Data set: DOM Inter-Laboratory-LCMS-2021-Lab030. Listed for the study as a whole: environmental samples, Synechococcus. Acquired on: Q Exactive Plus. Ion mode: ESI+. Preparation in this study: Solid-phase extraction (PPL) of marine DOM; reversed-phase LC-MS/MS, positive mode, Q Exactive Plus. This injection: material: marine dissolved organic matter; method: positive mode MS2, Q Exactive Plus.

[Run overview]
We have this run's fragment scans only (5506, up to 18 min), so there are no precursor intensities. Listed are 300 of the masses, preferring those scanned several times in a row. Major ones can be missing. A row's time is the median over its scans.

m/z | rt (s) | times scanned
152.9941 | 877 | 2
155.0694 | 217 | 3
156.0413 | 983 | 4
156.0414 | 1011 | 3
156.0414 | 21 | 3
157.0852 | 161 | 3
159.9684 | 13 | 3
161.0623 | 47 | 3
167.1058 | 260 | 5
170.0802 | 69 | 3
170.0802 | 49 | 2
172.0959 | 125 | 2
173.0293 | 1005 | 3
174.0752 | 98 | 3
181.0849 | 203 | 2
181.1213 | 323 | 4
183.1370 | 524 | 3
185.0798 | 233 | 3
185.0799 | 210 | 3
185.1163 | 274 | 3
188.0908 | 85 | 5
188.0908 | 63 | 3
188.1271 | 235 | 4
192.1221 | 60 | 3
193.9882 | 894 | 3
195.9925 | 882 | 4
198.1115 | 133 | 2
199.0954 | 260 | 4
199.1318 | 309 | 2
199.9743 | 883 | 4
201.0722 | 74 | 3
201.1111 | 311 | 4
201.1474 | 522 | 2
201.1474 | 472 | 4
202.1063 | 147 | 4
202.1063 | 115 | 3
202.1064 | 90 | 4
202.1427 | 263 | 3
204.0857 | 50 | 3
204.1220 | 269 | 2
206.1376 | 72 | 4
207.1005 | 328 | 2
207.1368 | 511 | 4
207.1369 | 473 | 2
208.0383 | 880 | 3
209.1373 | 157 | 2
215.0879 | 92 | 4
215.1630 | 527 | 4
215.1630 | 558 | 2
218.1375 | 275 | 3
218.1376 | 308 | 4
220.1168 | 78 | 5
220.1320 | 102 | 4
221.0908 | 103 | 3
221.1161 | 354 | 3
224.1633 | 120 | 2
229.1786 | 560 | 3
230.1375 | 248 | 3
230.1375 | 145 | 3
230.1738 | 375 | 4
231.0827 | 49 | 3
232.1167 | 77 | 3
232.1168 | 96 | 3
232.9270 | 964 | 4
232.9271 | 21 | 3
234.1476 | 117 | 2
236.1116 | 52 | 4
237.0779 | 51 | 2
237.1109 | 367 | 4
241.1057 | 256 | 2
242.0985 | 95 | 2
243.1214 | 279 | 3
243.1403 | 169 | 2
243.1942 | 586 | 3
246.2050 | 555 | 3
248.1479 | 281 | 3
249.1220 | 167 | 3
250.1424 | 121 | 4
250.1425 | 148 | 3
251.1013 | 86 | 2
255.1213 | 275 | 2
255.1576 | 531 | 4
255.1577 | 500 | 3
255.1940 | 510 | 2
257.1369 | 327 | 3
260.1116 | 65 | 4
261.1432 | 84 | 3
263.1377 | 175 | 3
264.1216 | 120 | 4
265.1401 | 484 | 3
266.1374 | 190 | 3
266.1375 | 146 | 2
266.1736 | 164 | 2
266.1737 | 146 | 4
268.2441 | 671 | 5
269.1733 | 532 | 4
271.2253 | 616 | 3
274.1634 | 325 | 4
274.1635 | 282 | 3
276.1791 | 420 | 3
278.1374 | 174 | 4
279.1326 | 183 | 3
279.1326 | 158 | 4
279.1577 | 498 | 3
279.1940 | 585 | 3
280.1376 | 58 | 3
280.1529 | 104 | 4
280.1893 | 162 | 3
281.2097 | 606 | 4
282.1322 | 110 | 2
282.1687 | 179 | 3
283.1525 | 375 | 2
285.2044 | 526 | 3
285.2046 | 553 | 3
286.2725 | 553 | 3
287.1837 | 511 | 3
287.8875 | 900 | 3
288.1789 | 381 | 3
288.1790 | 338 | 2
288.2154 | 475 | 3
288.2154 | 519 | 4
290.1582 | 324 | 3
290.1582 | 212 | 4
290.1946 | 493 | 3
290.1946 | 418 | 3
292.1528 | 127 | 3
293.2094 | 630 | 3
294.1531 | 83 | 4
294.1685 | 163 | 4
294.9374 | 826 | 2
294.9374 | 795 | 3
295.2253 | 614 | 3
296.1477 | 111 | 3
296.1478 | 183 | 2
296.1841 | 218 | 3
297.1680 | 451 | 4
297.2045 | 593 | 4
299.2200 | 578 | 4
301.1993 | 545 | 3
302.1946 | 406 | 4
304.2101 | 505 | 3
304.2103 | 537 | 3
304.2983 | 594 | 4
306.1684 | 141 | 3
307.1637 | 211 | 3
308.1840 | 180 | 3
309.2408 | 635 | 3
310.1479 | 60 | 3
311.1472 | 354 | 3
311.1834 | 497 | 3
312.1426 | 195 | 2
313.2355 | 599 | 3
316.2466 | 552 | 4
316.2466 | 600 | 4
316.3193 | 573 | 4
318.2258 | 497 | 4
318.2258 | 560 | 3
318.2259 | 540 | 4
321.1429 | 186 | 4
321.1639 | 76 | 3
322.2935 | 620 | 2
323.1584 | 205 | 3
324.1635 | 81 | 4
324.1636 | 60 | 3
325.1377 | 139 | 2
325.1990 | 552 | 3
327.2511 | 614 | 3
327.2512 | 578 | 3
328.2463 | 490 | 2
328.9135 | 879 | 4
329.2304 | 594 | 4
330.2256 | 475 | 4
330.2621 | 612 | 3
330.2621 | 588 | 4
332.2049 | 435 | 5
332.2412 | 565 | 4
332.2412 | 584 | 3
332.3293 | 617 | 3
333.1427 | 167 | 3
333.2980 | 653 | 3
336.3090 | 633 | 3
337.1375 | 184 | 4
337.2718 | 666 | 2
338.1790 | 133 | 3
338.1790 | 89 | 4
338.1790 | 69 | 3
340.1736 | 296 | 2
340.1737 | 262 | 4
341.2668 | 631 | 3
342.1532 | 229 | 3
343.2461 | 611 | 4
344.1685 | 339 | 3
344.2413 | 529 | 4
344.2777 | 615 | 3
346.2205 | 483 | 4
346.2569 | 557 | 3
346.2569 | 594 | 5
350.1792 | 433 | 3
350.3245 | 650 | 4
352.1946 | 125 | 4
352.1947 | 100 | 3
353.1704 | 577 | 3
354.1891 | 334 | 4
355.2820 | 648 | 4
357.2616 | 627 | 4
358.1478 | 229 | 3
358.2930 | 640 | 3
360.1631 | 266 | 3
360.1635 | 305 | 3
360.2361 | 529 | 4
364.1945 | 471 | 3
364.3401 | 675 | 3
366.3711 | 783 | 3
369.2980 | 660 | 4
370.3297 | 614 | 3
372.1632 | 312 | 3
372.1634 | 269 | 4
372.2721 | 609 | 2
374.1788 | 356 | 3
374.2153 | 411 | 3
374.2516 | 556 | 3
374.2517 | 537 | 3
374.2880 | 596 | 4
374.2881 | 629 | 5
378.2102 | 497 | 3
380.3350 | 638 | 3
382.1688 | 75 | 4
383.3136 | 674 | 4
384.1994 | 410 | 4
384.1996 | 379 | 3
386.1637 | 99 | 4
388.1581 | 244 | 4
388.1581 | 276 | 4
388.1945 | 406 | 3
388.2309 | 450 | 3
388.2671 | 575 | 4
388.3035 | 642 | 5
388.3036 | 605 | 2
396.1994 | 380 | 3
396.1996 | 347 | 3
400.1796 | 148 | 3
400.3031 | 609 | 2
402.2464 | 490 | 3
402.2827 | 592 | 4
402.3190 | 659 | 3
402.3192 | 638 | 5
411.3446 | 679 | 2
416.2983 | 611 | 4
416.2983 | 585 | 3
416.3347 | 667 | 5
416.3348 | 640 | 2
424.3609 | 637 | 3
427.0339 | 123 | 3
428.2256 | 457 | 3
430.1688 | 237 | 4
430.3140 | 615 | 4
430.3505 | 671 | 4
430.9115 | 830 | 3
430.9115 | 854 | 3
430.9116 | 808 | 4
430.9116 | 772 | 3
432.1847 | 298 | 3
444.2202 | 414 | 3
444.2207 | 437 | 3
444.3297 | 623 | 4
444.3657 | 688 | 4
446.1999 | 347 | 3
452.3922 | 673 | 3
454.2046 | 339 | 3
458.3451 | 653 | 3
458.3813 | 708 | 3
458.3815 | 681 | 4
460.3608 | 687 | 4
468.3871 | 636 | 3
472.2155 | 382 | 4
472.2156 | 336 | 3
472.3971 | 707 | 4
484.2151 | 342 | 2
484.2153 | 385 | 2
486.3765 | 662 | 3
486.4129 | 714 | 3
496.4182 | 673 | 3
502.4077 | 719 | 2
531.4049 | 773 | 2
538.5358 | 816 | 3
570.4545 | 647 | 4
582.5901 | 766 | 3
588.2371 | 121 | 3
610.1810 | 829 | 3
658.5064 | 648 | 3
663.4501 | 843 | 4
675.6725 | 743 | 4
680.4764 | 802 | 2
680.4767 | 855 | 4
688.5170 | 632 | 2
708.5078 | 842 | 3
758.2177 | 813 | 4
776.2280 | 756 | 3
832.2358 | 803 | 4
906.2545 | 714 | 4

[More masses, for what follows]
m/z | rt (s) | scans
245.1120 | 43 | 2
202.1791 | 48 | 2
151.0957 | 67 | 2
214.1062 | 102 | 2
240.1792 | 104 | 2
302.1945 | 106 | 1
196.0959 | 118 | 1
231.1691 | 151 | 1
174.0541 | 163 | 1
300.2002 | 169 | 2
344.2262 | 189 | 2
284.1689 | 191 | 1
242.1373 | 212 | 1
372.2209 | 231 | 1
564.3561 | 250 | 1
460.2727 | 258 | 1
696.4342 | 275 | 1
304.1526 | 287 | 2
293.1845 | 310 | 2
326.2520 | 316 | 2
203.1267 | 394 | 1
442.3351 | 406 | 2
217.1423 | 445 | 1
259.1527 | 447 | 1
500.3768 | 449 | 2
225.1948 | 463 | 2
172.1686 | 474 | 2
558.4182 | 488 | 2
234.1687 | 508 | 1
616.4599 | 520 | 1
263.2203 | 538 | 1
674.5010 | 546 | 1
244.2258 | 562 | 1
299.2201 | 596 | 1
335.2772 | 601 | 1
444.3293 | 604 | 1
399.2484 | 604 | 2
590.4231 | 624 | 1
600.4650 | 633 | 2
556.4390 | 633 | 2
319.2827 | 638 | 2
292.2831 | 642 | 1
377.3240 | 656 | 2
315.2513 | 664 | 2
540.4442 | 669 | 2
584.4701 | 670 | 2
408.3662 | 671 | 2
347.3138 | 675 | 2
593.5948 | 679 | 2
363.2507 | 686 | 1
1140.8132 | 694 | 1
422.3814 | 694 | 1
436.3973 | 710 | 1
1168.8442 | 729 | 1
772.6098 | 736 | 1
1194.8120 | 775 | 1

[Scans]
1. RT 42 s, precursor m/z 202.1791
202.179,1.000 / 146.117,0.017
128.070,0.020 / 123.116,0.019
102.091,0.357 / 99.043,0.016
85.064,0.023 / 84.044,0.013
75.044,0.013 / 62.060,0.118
Putatively 4-Hydroxy-1-(2-hydroxyethyl)-2,2,6,6-tetramethylpiperidine (C11H23NO2, [M+H]+): CC1(C)CC(O)CC(C)(C)N1CCO

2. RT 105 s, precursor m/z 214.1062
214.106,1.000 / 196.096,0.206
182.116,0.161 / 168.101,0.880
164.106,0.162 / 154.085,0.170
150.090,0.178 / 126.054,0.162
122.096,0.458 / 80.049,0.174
Tentative: kainic acid (C10H15NO4, [M+H]+), C=C(C)C1CNC(C(=O)O)C1CC(=O)O, or a close isomer.

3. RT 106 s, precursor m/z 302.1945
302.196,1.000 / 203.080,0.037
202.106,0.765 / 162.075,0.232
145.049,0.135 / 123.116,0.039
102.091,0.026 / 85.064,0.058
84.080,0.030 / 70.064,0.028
[M+H]+ of C15H27NO5, probably CC1(C)CC(O)CC(C)(C)N1CCOC(=O)CCC(=O)O. (p = 0.72).
Candidates for C15H27NO5 [M+H]+, with the chance of each: CC1(C)CC(O)CC(C)(C)N1CCOC(=O)CCC(=O)O (72%); something else (28%)

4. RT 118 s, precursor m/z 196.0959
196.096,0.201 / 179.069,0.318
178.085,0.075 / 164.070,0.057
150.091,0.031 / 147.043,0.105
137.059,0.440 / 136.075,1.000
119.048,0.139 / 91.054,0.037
Level 2: Tyrosine methyl ester | C10H13NO3 | [M+H]+ | COC(=O)C(N)Cc1ccc(O)cc1

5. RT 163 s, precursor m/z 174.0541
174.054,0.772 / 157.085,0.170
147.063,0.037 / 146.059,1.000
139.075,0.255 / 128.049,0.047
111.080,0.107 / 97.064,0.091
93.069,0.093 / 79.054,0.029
[M+H]+ of C10H7NO2; a weak lead is 2-quinolinecarboxylic acid, O=C(O)c1ccc2ccccc2n1 or something close to it. (p = 0.51).
Candidates for C10H7NO2 [M+H]+, with the chance of each: 2-quinolinecarboxylic acid, O=C(O)c1ccc2ccccc2n1 (45%); something else (55%)

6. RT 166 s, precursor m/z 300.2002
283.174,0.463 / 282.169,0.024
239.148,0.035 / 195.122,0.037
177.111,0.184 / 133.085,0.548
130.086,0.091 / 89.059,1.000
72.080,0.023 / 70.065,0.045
Best structure, with high confidence: Hexaethylene glycol, OCCOCCOCCOCCOCCOCCO (C12H26O7, [M+NH4]+). (p = 0.94).
Candidates for C12H26O7 [M+NH4]+, with the chance of each: Hexaethylene glycol, OCCOCCOCCOCCOCCOCCO (94%); something else (6%)

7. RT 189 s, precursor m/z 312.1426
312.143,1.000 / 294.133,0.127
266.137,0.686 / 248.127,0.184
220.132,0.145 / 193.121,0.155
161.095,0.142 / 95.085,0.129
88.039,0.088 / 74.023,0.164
Neutral formula C15H21NO6 ([M+H]+); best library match 3-Pyrrolidineacetic acid, 2-carboxy-4-[(1Z,3E,5R)-5-carboxy-1-methyl-1,3-hexadien-1-yl]-, (2S,3S,4S)-, SMILES CC(=CC=CC(C)C(=O)O)C1CNC(C(=O)O)C1CC(=O)O.

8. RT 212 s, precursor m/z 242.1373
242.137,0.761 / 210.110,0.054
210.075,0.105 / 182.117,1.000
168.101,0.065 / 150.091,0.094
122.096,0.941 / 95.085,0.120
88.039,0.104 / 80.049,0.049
Tentatively C=C(C)C1CNC(C(=O)OC)C1CC(=O)OC (C12H19NO4, [M+H]+). (p = 0.63).
Candidates for C12H19NO4 [M+H]+, with the chance of each: C=C(C)C1CNC(C(=O)OC)C1CC(=O)OC (63%); something else (37%)

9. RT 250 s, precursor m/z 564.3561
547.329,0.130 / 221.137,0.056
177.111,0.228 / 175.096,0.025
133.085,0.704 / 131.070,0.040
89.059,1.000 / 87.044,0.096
Neutral formula C24H50O13 ([M+NH4]+); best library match dodecaethylene glycol, SMILES OCCOCCOCCOCCOCCOCCOCCOCCOCCOCCOCCOCCO.

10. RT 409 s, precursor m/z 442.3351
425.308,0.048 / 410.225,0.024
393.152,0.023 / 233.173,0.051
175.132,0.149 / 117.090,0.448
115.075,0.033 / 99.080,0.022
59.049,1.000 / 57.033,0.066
[M+NH4]+ of C21H44O8, probably PPG (7), CC(O)COC(C)COC(C)COC(C)COC(C)COC(C)COC(C)CO. (p = 0.86). Class: Organooxygen compounds.
Candidates for C21H44O8 [M+NH4]+, with the chance of each: PPG (7), CC(O)COC(C)COC(C)COC(C)COC(C)COC(C)COC(C)CO (86%); CC(O)COCC(C)OCC(C)OCC(C)OCC(C)OCC(C)OCC(C)O (3%); something else (11%)

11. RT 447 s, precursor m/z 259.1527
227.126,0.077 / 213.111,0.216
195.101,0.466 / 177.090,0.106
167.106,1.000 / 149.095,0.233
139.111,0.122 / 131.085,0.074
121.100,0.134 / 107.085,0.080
[M+H]+ of C13H22O5; a weak lead is dimethyl 4-oxoundecanedioate, COC(=O)CCCCCCC(=O)CCC(=O)OC or something close to it. (p = 0.51).
Candidates for C13H22O5 [M+H]+, with the chance of each: dimethyl 4-oxoundecanedioate, COC(=O)CCCCCCC(=O)CCC(=O)OC (14%); something else (86%)

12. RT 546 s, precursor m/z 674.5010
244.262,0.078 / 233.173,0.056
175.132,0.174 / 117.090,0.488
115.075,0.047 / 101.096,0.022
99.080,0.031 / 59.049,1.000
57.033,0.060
Best structure, with high confidence: PPG (11), CC(O)COC(C)COC(C)COC(C)COC(C)COC(C)COC(C)COC(C)COC(C)COC(C)COC(C)CO (C33H68O12, [M+NH4]+). (p = 0.94).
Candidates for C33H68O12 [M+NH4]+, with the chance of each: PPG (11), CC(O)COC(C)COC(C)COC(C)COC(C)COC(C)COC(C)COC(C)COC(C)COC(C)COC(C)CO (94%); something else (6%)

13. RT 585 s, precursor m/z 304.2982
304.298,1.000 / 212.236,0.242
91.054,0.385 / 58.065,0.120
Benzododecinium, CCCCCCCCCCCC[N+](C)(C)Cc1ccccc1 or a close isomer (C21H38N, [M]+). (p = 0.97) Class: Benzene and substituted derivatives.

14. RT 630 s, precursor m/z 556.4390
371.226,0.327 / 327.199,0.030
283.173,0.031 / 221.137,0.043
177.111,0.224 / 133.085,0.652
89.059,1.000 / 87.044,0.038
Likely Octaethylene glycol monododecyl ether, CCCCCCCCCCCCOCCOCCOCCOCCOCCOCCOCCOCCO or a close isomer (C28H58O9, [M+NH4]+). (p = 0.75) Class: Organooxygen compounds.

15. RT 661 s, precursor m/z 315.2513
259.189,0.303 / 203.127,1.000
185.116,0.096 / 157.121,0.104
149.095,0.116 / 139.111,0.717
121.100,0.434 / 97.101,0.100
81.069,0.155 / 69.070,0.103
Dibutyl sebacate, C18H34O4, [M+H]+, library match (level 2). SMILES CCCCOC(=O)CCCCCCCCC(=O)OCCCC

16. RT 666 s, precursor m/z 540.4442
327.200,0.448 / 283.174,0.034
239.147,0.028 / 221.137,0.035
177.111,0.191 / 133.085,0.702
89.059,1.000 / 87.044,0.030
[M+NH4]+ of C28H58O8; a weak lead is CCCCCCCCCCCCCCOCCOCCOCCOCCOCCOCCOCCO or something close to it. (p = 0.61) Class: Organooxygen compounds.

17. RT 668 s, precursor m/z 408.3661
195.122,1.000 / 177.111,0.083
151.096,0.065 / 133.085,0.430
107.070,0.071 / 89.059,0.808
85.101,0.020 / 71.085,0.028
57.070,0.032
[M+NH4]+ of C22H46O5; a weak lead is 2-[2-[2-(2-tetradecoxyethoxy)ethoxy]ethoxy]ethanol, CCCCCCCCCCCCCCOCCOCCOCCOCCO or something close to it. (p = 0.64) Class: Organooxygen compounds.

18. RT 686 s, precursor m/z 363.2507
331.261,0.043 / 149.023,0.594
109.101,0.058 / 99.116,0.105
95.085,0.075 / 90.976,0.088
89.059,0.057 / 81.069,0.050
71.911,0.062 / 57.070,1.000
[M+H]+ of C22H34O4; a weak lead is Diheptyl phthalate, CCCCCCCOC(=O)c1ccccc1C(=O)OCCCCCCC or something close to it. (p = 0.61)

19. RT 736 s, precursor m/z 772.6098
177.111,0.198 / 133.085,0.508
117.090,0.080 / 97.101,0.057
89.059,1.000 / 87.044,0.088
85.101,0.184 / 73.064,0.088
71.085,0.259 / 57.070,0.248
[M+NH4]+ of C40H82O12; a weak lead is CCCCCCCCCCCCCCCCCCOCCOCCOCCOCCOCCOCCOCCOCCOCCOCCOCCO or something close to it. (p = 0.58)

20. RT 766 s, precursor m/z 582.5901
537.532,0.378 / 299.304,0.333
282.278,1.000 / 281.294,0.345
[M+NH4]+ of C36H72N2O2; a weak lead is N-[2-(hexadecanoylamino)ethyl]octadecanamide, CCCCCCCCCCCCCCCCCC(=O)NCCNC(=O)CCCCCCCCCCCCCCC or something close to it. (p = 0.65)

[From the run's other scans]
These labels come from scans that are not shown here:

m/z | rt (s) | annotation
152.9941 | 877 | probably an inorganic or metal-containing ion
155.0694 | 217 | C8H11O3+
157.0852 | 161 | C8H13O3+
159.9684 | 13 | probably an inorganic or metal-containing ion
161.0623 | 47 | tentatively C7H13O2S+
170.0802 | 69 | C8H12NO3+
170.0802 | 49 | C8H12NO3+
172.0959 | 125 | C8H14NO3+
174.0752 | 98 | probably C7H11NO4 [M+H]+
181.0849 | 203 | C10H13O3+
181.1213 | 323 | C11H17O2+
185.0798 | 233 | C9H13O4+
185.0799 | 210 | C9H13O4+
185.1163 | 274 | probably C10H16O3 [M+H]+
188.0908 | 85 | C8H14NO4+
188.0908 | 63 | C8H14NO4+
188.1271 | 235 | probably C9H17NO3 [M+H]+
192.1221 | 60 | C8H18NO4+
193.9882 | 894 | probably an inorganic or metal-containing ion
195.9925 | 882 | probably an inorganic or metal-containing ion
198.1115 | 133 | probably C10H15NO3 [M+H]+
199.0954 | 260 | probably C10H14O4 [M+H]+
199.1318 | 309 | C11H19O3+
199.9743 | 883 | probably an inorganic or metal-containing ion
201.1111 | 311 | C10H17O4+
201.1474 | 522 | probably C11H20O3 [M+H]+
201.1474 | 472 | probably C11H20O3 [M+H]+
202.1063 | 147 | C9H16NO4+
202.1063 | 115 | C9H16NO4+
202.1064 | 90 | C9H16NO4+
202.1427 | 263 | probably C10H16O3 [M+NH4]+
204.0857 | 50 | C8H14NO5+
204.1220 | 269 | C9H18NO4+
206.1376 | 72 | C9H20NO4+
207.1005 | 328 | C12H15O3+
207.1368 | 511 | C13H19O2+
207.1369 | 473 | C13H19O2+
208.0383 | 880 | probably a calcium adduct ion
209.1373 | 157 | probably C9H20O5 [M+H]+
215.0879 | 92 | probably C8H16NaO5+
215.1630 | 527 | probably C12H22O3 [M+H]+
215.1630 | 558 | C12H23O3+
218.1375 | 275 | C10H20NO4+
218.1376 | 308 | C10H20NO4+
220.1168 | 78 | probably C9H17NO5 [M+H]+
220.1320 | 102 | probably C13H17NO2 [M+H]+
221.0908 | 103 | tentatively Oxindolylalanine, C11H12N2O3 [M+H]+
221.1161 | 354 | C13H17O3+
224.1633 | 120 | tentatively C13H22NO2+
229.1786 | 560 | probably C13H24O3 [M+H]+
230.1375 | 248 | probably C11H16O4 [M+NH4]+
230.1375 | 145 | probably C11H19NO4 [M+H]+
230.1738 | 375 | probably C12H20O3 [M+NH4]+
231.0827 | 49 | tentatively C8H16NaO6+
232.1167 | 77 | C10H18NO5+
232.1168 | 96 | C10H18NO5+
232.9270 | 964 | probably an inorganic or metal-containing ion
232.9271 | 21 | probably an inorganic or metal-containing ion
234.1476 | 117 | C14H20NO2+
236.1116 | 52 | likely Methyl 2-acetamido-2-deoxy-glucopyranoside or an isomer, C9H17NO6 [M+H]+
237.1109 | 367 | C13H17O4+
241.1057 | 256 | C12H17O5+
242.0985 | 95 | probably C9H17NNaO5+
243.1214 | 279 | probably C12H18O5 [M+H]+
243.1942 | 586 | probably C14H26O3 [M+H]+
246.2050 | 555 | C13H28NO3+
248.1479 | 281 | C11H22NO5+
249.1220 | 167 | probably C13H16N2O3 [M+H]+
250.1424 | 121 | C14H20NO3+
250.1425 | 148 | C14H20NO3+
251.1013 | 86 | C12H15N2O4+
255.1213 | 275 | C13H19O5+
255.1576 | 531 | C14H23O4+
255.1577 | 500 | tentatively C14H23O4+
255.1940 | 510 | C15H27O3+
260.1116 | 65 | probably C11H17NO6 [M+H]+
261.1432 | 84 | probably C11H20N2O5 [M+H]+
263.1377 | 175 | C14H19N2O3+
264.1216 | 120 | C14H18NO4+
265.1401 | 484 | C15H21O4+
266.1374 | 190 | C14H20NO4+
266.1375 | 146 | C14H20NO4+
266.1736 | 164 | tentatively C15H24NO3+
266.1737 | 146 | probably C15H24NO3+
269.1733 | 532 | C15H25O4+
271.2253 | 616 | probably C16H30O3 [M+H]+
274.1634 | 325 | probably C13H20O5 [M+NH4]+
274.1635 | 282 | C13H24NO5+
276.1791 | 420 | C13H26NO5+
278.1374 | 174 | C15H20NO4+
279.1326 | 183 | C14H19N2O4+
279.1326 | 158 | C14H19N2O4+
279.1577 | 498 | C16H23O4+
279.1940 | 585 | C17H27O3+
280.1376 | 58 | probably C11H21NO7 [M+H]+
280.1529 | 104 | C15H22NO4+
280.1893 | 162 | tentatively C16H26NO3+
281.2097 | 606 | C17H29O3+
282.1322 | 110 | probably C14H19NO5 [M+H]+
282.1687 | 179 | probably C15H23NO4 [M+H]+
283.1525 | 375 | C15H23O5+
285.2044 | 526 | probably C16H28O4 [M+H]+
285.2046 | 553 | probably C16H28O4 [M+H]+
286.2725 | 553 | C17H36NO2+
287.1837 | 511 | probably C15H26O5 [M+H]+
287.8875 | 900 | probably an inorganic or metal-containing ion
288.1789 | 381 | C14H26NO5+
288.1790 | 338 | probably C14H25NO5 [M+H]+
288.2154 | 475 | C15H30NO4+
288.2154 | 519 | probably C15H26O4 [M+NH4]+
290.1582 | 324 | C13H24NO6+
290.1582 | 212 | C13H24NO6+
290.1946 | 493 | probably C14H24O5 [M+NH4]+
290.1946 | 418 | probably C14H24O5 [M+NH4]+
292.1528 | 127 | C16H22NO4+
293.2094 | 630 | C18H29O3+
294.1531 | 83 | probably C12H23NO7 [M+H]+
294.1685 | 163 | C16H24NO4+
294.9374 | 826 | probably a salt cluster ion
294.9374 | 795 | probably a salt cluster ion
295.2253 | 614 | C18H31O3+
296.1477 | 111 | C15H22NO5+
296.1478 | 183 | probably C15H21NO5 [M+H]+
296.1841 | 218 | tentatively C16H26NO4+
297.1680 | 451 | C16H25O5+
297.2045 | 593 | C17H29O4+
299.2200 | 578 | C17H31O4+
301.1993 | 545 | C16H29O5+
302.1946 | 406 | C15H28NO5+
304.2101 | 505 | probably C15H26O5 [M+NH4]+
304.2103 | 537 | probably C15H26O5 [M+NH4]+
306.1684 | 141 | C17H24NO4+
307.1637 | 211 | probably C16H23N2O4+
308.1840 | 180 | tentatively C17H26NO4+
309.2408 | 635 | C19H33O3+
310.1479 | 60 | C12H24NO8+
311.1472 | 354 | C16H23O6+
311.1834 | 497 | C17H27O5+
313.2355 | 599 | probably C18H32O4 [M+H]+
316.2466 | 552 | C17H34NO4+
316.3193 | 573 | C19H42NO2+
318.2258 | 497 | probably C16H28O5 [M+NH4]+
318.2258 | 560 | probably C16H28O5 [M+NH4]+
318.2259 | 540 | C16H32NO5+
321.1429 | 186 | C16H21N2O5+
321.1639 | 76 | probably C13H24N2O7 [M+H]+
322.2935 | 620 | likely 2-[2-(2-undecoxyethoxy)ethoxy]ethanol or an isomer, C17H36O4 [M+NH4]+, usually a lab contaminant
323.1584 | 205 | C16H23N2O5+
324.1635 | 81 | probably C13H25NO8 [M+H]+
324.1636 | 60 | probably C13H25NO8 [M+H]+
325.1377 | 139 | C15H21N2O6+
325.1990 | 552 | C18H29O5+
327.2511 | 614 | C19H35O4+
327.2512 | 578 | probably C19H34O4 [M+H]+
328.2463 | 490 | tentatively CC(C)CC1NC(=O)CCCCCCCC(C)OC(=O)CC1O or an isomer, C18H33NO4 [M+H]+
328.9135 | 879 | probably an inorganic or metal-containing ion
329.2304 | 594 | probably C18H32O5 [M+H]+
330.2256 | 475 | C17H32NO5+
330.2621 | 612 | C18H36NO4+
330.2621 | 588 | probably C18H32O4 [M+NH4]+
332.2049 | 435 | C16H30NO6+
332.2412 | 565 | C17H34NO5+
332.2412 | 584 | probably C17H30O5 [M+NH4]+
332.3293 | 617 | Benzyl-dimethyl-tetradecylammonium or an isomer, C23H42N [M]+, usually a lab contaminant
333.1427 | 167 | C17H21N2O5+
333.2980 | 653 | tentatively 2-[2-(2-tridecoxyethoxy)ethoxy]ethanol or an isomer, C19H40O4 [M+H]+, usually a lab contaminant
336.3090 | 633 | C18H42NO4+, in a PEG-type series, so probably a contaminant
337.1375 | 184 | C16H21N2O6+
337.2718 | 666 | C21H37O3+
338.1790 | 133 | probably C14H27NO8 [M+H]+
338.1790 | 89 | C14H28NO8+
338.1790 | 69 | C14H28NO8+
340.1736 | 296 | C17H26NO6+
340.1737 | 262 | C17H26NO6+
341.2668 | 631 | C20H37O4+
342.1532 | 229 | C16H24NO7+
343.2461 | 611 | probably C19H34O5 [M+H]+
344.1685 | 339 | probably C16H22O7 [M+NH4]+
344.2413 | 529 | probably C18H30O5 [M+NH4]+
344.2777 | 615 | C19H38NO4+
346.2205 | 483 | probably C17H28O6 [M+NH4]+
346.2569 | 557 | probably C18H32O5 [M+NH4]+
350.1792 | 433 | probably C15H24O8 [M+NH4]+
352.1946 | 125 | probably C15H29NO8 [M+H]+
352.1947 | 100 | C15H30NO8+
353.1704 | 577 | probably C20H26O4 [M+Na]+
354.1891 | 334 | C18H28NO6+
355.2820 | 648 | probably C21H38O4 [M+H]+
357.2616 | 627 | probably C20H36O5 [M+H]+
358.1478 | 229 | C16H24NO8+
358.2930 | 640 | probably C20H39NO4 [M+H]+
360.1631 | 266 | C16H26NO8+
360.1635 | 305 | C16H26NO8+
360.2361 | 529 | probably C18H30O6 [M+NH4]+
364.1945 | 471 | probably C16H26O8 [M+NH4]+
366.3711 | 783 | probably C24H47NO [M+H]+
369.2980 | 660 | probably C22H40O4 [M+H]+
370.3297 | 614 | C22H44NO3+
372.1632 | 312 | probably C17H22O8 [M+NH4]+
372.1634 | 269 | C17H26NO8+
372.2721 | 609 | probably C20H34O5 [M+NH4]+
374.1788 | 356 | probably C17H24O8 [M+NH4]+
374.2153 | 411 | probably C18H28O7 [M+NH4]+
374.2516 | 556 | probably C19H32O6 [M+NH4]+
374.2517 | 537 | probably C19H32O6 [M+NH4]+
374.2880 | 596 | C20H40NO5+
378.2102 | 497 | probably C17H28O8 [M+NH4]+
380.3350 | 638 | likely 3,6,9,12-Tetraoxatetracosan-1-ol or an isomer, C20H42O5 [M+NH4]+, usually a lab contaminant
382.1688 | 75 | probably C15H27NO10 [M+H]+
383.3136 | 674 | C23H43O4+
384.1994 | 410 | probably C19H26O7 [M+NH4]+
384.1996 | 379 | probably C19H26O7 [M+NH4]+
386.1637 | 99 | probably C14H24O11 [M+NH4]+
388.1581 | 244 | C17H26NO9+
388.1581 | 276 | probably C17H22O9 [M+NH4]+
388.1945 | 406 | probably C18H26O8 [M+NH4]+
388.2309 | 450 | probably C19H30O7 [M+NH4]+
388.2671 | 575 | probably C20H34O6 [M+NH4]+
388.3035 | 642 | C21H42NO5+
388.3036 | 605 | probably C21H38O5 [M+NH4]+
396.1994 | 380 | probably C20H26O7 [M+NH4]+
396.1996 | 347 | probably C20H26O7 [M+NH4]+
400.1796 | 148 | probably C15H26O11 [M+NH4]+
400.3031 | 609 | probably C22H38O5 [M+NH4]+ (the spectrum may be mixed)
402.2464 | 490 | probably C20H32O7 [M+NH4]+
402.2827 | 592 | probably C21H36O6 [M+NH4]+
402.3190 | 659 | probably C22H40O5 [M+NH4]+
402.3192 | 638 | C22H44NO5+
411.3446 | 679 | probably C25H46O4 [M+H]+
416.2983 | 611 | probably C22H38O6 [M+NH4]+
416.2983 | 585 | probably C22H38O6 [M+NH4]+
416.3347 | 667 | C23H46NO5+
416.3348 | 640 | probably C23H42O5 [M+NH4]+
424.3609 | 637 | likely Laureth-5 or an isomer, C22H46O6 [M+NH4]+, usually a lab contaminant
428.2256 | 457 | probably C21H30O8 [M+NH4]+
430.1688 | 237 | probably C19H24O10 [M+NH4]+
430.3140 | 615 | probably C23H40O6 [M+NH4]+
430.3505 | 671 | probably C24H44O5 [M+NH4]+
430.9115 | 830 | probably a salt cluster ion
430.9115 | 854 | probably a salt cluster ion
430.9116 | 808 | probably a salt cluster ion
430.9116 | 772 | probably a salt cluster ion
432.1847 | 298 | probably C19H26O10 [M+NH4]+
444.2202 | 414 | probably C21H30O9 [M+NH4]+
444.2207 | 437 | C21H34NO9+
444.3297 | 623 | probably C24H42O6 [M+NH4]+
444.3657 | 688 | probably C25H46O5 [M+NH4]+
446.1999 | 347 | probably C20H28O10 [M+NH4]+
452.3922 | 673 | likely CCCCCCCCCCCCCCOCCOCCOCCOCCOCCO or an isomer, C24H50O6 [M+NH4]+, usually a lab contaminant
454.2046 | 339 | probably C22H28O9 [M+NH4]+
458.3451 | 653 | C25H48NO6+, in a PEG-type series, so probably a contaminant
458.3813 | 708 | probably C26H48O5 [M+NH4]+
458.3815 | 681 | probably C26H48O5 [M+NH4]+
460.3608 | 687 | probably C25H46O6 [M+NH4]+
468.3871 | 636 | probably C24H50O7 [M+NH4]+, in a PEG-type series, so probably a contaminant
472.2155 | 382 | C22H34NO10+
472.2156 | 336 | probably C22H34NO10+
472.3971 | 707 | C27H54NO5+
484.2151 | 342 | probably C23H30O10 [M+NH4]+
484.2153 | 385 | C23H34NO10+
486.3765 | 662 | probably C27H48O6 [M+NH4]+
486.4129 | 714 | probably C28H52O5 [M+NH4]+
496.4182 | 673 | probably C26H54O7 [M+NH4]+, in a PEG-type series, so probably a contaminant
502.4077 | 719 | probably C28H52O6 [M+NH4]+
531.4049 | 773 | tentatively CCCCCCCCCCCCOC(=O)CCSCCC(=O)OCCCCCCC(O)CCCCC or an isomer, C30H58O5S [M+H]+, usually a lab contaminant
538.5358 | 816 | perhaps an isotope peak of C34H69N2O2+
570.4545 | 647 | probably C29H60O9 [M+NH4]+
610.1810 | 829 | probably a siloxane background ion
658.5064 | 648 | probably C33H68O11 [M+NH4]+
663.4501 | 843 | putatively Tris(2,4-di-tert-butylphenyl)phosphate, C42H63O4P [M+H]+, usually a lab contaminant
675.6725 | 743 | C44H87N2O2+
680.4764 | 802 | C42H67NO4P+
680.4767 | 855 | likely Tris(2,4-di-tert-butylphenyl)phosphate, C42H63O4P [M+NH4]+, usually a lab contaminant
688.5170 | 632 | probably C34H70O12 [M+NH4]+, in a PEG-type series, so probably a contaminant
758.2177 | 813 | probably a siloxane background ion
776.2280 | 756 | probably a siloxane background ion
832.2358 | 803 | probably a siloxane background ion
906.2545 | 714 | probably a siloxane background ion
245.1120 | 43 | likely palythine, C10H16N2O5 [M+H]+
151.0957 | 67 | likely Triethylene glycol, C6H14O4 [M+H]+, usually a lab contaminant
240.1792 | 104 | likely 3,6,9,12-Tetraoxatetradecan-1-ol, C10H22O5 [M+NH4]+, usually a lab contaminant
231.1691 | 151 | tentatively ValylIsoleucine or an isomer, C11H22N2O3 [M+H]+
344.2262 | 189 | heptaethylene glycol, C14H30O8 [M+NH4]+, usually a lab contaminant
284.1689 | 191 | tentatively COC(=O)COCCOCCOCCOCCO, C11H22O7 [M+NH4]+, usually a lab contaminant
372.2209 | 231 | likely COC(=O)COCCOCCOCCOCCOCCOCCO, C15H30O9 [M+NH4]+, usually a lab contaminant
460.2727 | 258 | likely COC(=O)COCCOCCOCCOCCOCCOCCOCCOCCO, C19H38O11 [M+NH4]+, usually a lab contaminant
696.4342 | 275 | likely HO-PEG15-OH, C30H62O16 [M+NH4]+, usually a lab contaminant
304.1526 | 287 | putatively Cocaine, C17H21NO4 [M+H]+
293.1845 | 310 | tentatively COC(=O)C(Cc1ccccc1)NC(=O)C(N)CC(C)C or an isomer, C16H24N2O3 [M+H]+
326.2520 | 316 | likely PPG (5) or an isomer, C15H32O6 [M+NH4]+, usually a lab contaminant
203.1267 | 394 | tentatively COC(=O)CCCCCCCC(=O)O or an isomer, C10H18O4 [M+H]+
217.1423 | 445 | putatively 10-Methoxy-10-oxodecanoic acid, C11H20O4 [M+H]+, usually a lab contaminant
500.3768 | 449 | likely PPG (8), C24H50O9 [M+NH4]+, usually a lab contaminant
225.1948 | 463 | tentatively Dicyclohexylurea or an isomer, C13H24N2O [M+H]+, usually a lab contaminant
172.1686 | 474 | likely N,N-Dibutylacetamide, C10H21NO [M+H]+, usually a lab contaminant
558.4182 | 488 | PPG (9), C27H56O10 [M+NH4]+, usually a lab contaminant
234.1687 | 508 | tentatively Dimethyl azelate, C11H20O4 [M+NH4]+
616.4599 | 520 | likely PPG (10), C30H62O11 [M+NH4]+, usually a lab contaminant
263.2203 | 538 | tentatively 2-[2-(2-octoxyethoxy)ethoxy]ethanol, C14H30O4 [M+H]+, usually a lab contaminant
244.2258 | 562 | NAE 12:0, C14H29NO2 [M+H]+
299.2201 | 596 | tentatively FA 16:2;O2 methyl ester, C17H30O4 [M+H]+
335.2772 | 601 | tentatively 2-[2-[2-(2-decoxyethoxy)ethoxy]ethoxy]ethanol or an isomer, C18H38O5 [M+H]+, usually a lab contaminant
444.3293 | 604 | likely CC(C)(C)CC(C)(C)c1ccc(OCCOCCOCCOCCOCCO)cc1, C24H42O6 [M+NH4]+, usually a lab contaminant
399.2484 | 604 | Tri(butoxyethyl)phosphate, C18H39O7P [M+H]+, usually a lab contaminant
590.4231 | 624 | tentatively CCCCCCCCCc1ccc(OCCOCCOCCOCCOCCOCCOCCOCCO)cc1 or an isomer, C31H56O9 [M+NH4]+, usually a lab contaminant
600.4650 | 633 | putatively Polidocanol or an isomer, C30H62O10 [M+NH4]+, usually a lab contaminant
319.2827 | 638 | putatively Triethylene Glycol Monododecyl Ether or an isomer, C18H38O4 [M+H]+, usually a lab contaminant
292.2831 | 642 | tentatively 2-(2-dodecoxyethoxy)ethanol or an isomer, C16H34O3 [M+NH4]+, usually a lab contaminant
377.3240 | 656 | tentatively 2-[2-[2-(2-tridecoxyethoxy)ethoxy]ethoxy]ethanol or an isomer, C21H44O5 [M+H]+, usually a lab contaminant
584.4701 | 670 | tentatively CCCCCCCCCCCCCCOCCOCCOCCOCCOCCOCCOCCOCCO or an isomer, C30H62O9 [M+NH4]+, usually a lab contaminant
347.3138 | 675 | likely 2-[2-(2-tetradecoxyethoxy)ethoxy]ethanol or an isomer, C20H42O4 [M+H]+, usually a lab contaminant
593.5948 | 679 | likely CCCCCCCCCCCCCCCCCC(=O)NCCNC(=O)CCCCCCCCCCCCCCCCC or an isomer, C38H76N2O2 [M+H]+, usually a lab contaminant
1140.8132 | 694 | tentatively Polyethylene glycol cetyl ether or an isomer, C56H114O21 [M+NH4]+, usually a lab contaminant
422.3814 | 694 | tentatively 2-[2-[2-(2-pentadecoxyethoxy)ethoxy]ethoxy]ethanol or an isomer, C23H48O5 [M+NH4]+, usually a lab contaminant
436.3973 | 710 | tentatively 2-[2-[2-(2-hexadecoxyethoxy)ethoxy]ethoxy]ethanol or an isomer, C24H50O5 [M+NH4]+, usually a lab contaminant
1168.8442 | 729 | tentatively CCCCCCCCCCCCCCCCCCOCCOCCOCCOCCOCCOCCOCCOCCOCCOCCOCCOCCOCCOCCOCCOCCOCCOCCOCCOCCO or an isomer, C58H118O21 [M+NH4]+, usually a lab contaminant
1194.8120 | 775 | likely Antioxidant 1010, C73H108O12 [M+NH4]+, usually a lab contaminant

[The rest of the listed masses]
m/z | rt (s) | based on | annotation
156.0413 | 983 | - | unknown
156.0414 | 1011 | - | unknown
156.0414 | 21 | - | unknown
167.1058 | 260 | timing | probably [M+H-H2O]+ of the molecule that gives 202.1427 (C10H16O3)
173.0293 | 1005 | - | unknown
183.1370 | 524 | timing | probably [M+H-H2O]+ of the molecule that gives 201.1474 (C11H20O3)
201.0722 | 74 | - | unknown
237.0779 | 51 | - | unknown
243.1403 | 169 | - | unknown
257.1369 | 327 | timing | probably [M+H]+ of the molecule that gives 274.1634 (C13H20O5)
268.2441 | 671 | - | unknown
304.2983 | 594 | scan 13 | Benzododecinium or an isomer, C21H38N [M]+, usually a lab contaminant
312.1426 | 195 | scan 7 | putatively 3-Pyrrolidineacetic acid, 2-carboxy-4-[(1Z,3E,5R)-5-carboxy-1-methyl-1,3-hexadien-1-yl]-, (2S,3S,4S)-, C15H21NO6 [M+H]+
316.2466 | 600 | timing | probably [M+NH4]+ of the molecule that gives 299.2201 (tentatively FA 16:2;O2 methyl ester)
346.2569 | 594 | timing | probably [M+NH4]+ of the molecule that gives 329.2304 (C18H32O5)
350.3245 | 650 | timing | probably [M+NH4]+ of the molecule that gives 333.2980 (tentatively 2-[2-(2-tridecoxyethoxy)ethoxy]ethanol or an isomer), usually a lab contaminant
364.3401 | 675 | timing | probably [M+NH4]+ of the molecule that gives 347.3138 (likely 2-[2-(2-tetradecoxyethoxy)ethoxy]ethanol or an isomer), usually a lab contaminant
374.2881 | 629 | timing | probably [M+NH4]+ of the molecule that gives 357.2616 (C20H36O5)
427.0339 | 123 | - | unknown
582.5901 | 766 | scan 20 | tentatively N-[2-(hexadecanoylamino)ethyl]octadecanamide or an isomer, C36H72N2O2 [M+NH4]+, usually a lab contaminant
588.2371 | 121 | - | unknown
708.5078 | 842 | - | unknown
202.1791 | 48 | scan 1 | putatively 4-Hydroxy-1-(2-hydroxyethyl)-2,2,6,6-tetramethylpiperidine, C11H23NO2 [M+H]+, usually a lab contaminant
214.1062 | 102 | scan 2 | tentatively kainic acid or an isomer, C10H15NO4 [M+H]+
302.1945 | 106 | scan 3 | likely CC1(C)CC(O)CC(C)(C)N1CCOC(=O)CCC(=O)O, C15H27NO5 [M+H]+, usually a lab contaminant
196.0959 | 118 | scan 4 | putatively Tyrosine methyl ester, C10H13NO3 [M+H]+
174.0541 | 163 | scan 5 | tentatively 2-quinolinecarboxylic acid or an isomer, C10H7NO2 [M+H]+
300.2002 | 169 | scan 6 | Hexaethylene glycol, C12H26O7 [M+NH4]+, usually a lab contaminant
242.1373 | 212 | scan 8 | tentatively C=C(C)C1CNC(C(=O)OC)C1CC(=O)OC, C12H19NO4 [M+H]+
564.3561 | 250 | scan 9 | putatively dodecaethylene glycol, C24H50O13 [M+NH4]+, usually a lab contaminant
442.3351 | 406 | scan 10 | likely PPG (7), C21H44O8 [M+NH4]+, usually a lab contaminant
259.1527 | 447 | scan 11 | tentatively dimethyl 4-oxoundecanedioate or an isomer, C13H22O5 [M+H]+
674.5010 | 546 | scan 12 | PPG (11), C33H68O12 [M+NH4]+, usually a lab contaminant
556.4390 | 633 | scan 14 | likely Octaethylene glycol monododecyl ether or an isomer, C28H58O9 [M+NH4]+, usually a lab contaminant
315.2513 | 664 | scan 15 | putatively Dibutyl sebacate, C18H34O4 [M+H]+, usually a lab contaminant
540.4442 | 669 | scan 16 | tentatively CCCCCCCCCCCCCCOCCOCCOCCOCCOCCOCCOCCO or an isomer, C28H58O8 [M+NH4]+, usually a lab contaminant
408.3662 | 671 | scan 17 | tentatively 2-[2-[2-(2-tetradecoxyethoxy)ethoxy]ethoxy]ethanol or an isomer, C22H46O5 [M+NH4]+, usually a lab contaminant
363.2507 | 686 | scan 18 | tentatively Diheptyl phthalate or an isomer, C22H34O4 [M+H]+, usually a lab contaminant
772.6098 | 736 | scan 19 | tentatively CCCCCCCCCCCCCCCCCCOCCOCCOCCOCCOCCOCCOCCOCCOCCOCCOCCO or an isomer, C40H82O12 [M+NH4]+, usually a lab contaminant

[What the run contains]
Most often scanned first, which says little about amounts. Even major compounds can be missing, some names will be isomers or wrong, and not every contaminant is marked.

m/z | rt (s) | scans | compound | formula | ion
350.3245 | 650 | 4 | tentatively 2-[2-(2-tridecoxyethoxy)ethoxy]ethanol or an isomer, usually a lab contaminant | C19H40O4 | probably [M+NH4]+
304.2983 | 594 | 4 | Benzododecinium or an isomer, usually a lab contaminant | C21H38N | [M]+
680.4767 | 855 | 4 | likely Tris(2,4-di-tert-butylphenyl)phosphate, usually a lab contaminant | C42H63O4P | [M+NH4]+
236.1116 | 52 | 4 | likely Methyl 2-acetamido-2-deoxy-glucopyranoside or an isomer | C9H17NO6 | [M+H]+
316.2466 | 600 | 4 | tentatively FA 16:2;O2 methyl ester | C17H30O4 | probably [M+NH4]+
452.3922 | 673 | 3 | likely CCCCCCCCCCCCCCOCCOCCOCCOCCOCCO or an isomer, usually a lab contaminant | C24H50O6 | [M+NH4]+
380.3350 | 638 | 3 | likely 3,6,9,12-Tetraoxatetracosan-1-ol or an isomer, usually a lab contaminant | C20H42O5 | [M+NH4]+
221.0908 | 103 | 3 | tentatively Oxindolylalanine | C11H12N2O3 | [M+H]+
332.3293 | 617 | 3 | Benzyl-dimethyl-tetradecylammonium or an isomer, usually a lab contaminant | C23H42N | [M]+
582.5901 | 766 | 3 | tentatively N-[2-(hexadecanoylamino)ethyl]octadecanamide or an isomer, usually a lab contaminant | C36H72N2O2 | [M+NH4]+
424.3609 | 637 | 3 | likely Laureth-5 or an isomer, usually a lab contaminant | C22H46O6 | [M+NH4]+
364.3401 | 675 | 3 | likely 2-[2-(2-tetradecoxyethoxy)ethoxy]ethanol or an isomer, usually a lab contaminant | C20H42O4 | probably [M+NH4]+
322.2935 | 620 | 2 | likely 2-[2-(2-undecoxyethoxy)ethoxy]ethanol or an isomer, usually a lab contaminant | C17H36O4 | [M+NH4]+
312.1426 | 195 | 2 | putatively 3-Pyrrolidineacetic acid, 2-carboxy-4-[(1Z,3E,5R)-5-carboxy-1-methyl-1,3-hexadien-1-yl]-, (2S,3S,4S)- | C15H21NO6 | [M+H]+
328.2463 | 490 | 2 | tentatively CC(C)CC1NC(=O)CCCCCCCC(C)OC(=O)CC1O or an isomer | C18H33NO4 | [M+H]+
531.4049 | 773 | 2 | tentatively CCCCCCCCCCCCOC(=O)CCSCCC(=O)OCCCCCCC(O)CCCCC or an isomer, usually a lab contaminant | C30H58O5S | [M+H]+
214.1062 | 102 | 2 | tentatively kainic acid or an isomer | C10H15NO4 | [M+H]+
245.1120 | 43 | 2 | likely palythine | C10H16N2O5 | [M+H]+
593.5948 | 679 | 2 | likely CCCCCCCCCCCCCCCCCC(=O)NCCNC(=O)CCCCCCCCCCCCCCCCC or an isomer, usually a lab contaminant | C38H76N2O2 | [M+H]+
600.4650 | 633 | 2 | putatively Polidocanol or an isomer, usually a lab contaminant | C30H62O10 | [M+NH4]+
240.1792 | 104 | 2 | likely 3,6,9,12-Tetraoxatetradecan-1-ol, usually a lab contaminant | C10H22O5 | [M+NH4]+
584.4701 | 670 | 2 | tentatively CCCCCCCCCCCCCCOCCOCCOCCOCCOCCOCCOCCOCCO or an isomer, usually a lab contaminant | C30H62O9 | [M+NH4]+
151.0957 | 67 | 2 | likely Triethylene glycol, usually a lab contaminant | C6H14O4 | [M+H]+
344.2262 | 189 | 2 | heptaethylene glycol, usually a lab contaminant | C14H30O8 | [M+NH4]+
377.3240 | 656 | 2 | tentatively 2-[2-[2-(2-tridecoxyethoxy)ethoxy]ethoxy]ethanol or an isomer, usually a lab contaminant | C21H44O5 | [M+H]+
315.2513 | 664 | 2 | putatively Dibutyl sebacate, usually a lab contaminant | C18H34O4 | [M+H]+
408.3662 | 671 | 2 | tentatively 2-[2-[2-(2-tetradecoxyethoxy)ethoxy]ethoxy]ethanol or an isomer, usually a lab contaminant | C22H46O5 | [M+NH4]+
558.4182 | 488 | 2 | PPG (9), usually a lab contaminant | C27H56O10 | [M+NH4]+
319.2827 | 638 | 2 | putatively Triethylene Glycol Monododecyl Ether or an isomer, usually a lab contaminant | C18H38O4 | [M+H]+
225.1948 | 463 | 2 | tentatively Dicyclohexylurea or an isomer, usually a lab contaminant | C13H24N2O | [M+H]+
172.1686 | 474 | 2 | likely N,N-Dibutylacetamide, usually a lab contaminant | C10H21NO | [M+H]+
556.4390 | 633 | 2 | likely Octaethylene glycol monododecyl ether or an isomer, usually a lab contaminant | C28H58O9 | [M+NH4]+
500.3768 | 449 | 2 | likely PPG (8), usually a lab contaminant | C24H50O9 | [M+NH4]+
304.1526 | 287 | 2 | putatively Cocaine | C17H21NO4 | [M+H]+
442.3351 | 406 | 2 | likely PPG (7), usually a lab contaminant | C21H44O8 | [M+NH4]+
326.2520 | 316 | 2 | likely PPG (5) or an isomer, usually a lab contaminant | C15H32O6 | [M+NH4]+
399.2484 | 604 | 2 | Tri(butoxyethyl)phosphate, usually a lab contaminant | C18H39O7P | [M+H]+
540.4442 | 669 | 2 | tentatively CCCCCCCCCCCCCCOCCOCCOCCOCCOCCOCCOCCO or an isomer, usually a lab contaminant | C28H58O8 | [M+NH4]+
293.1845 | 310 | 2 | tentatively COC(=O)C(Cc1ccccc1)NC(=O)C(N)CC(C)C or an isomer | C16H24N2O3 | [M+H]+
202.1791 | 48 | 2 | putatively 4-Hydroxy-1-(2-hydroxyethyl)-2,2,6,6-tetramethylpiperidine, usually a lab contaminant | C11H23NO2 | [M+H]+
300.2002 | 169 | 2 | Hexaethylene glycol, usually a lab contaminant | C12H26O7 | [M+NH4]+
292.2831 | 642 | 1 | tentatively 2-(2-dodecoxyethoxy)ethanol or an isomer, usually a lab contaminant | C16H34O3 | [M+NH4]+
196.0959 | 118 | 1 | putatively Tyrosine methyl ester | C10H13NO3 | [M+H]+
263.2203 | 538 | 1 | tentatively 2-[2-(2-octoxyethoxy)ethoxy]ethanol, usually a lab contaminant | C14H30O4 | [M+H]+
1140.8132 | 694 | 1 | tentatively Polyethylene glycol cetyl ether or an isomer, usually a lab contaminant | C56H114O21 | [M+NH4]+
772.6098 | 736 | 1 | tentatively CCCCCCCCCCCCCCCCCCOCCOCCOCCOCCOCCOCCOCCOCCOCCOCCOCCO or an isomer, usually a lab contaminant | C40H82O12 | [M+NH4]+
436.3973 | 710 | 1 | tentatively 2-[2-[2-(2-hexadecoxyethoxy)ethoxy]ethoxy]ethanol or an isomer, usually a lab contaminant | C24H50O5 | [M+NH4]+
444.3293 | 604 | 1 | likely CC(C)(C)CC(C)(C)c1ccc(OCCOCCOCCOCCOCCO)cc1, usually a lab contaminant | C24H42O6 | [M+NH4]+
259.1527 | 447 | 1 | tentatively dimethyl 4-oxoundecanedioate or an isomer | C13H22O5 | [M+H]+
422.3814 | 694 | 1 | tentatively 2-[2-[2-(2-pentadecoxyethoxy)ethoxy]ethoxy]ethanol or an isomer, usually a lab contaminant | C23H48O5 | [M+NH4]+
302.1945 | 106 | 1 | likely CC1(C)CC(O)CC(C)(C)N1CCOC(=O)CCC(=O)O, usually a lab contaminant | C15H27NO5 | [M+H]+
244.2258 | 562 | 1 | NAE 12:0 | C14H29NO2 | [M+H]+
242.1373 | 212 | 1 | tentatively C=C(C)C1CNC(C(=O)OC)C1CC(=O)OC | C12H19NO4 | [M+H]+
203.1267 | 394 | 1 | tentatively COC(=O)CCCCCCCC(=O)O or an isomer | C10H18O4 | [M+H]+
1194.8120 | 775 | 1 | likely Antioxidant 1010, usually a lab contaminant | C73H108O12 | [M+NH4]+
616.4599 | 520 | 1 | likely PPG (10), usually a lab contaminant | C30H62O11 | [M+NH4]+
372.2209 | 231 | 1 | likely COC(=O)COCCOCCOCCOCCOCCOCCO, usually a lab contaminant | C15H30O9 | [M+NH4]+
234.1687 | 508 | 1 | tentatively Dimethyl azelate | C11H20O4 | [M+NH4]+
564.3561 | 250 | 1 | putatively dodecaethylene glycol, usually a lab contaminant | C24H50O13 | [M+NH4]+
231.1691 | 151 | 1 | tentatively ValylIsoleucine or an isomer | C11H22N2O3 | [M+H]+
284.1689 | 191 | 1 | tentatively COC(=O)COCCOCCOCCOCCO, usually a lab contaminant | C11H22O7 | [M+NH4]+
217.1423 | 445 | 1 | putatively 10-Methoxy-10-oxodecanoic acid, usually a lab contaminant | C11H20O4 | [M+H]+
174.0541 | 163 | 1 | tentatively 2-quinolinecarboxylic acid or an isomer | C10H7NO2 | [M+H]+
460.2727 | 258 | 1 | likely COC(=O)COCCOCCOCCOCCOCCOCCOCCOCCO, usually a lab contaminant | C19H38O11 | [M+NH4]+
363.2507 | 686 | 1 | tentatively Diheptyl phthalate or an isomer, usually a lab contaminant | C22H34O4 | [M+H]+
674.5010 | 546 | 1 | PPG (11), usually a lab contaminant | C33H68O12 | [M+NH4]+
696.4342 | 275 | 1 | likely HO-PEG15-OH, usually a lab contaminant | C30H62O16 | [M+NH4]+
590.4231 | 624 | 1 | tentatively CCCCCCCCCc1ccc(OCCOCCOCCOCCOCCOCCOCCOCCO)cc1 or an isomer, usually a lab contaminant | C31H56O9 | [M+NH4]+
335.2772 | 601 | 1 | tentatively 2-[2-[2-(2-decoxyethoxy)ethoxy]ethoxy]ethanol or an isomer, usually a lab contaminant | C18H38O5 | [M+H]+
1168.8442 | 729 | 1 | tentatively CCCCCCCCCCCCCCCCCCOCCOCCOCCOCCOCCOCCOCCOCCOCCOCCOCCOCCOCCOCCOCCOCCOCCOCCOCCOCCO or an isomer, usually a lab contaminant | C58H118O21 | [M+NH4]+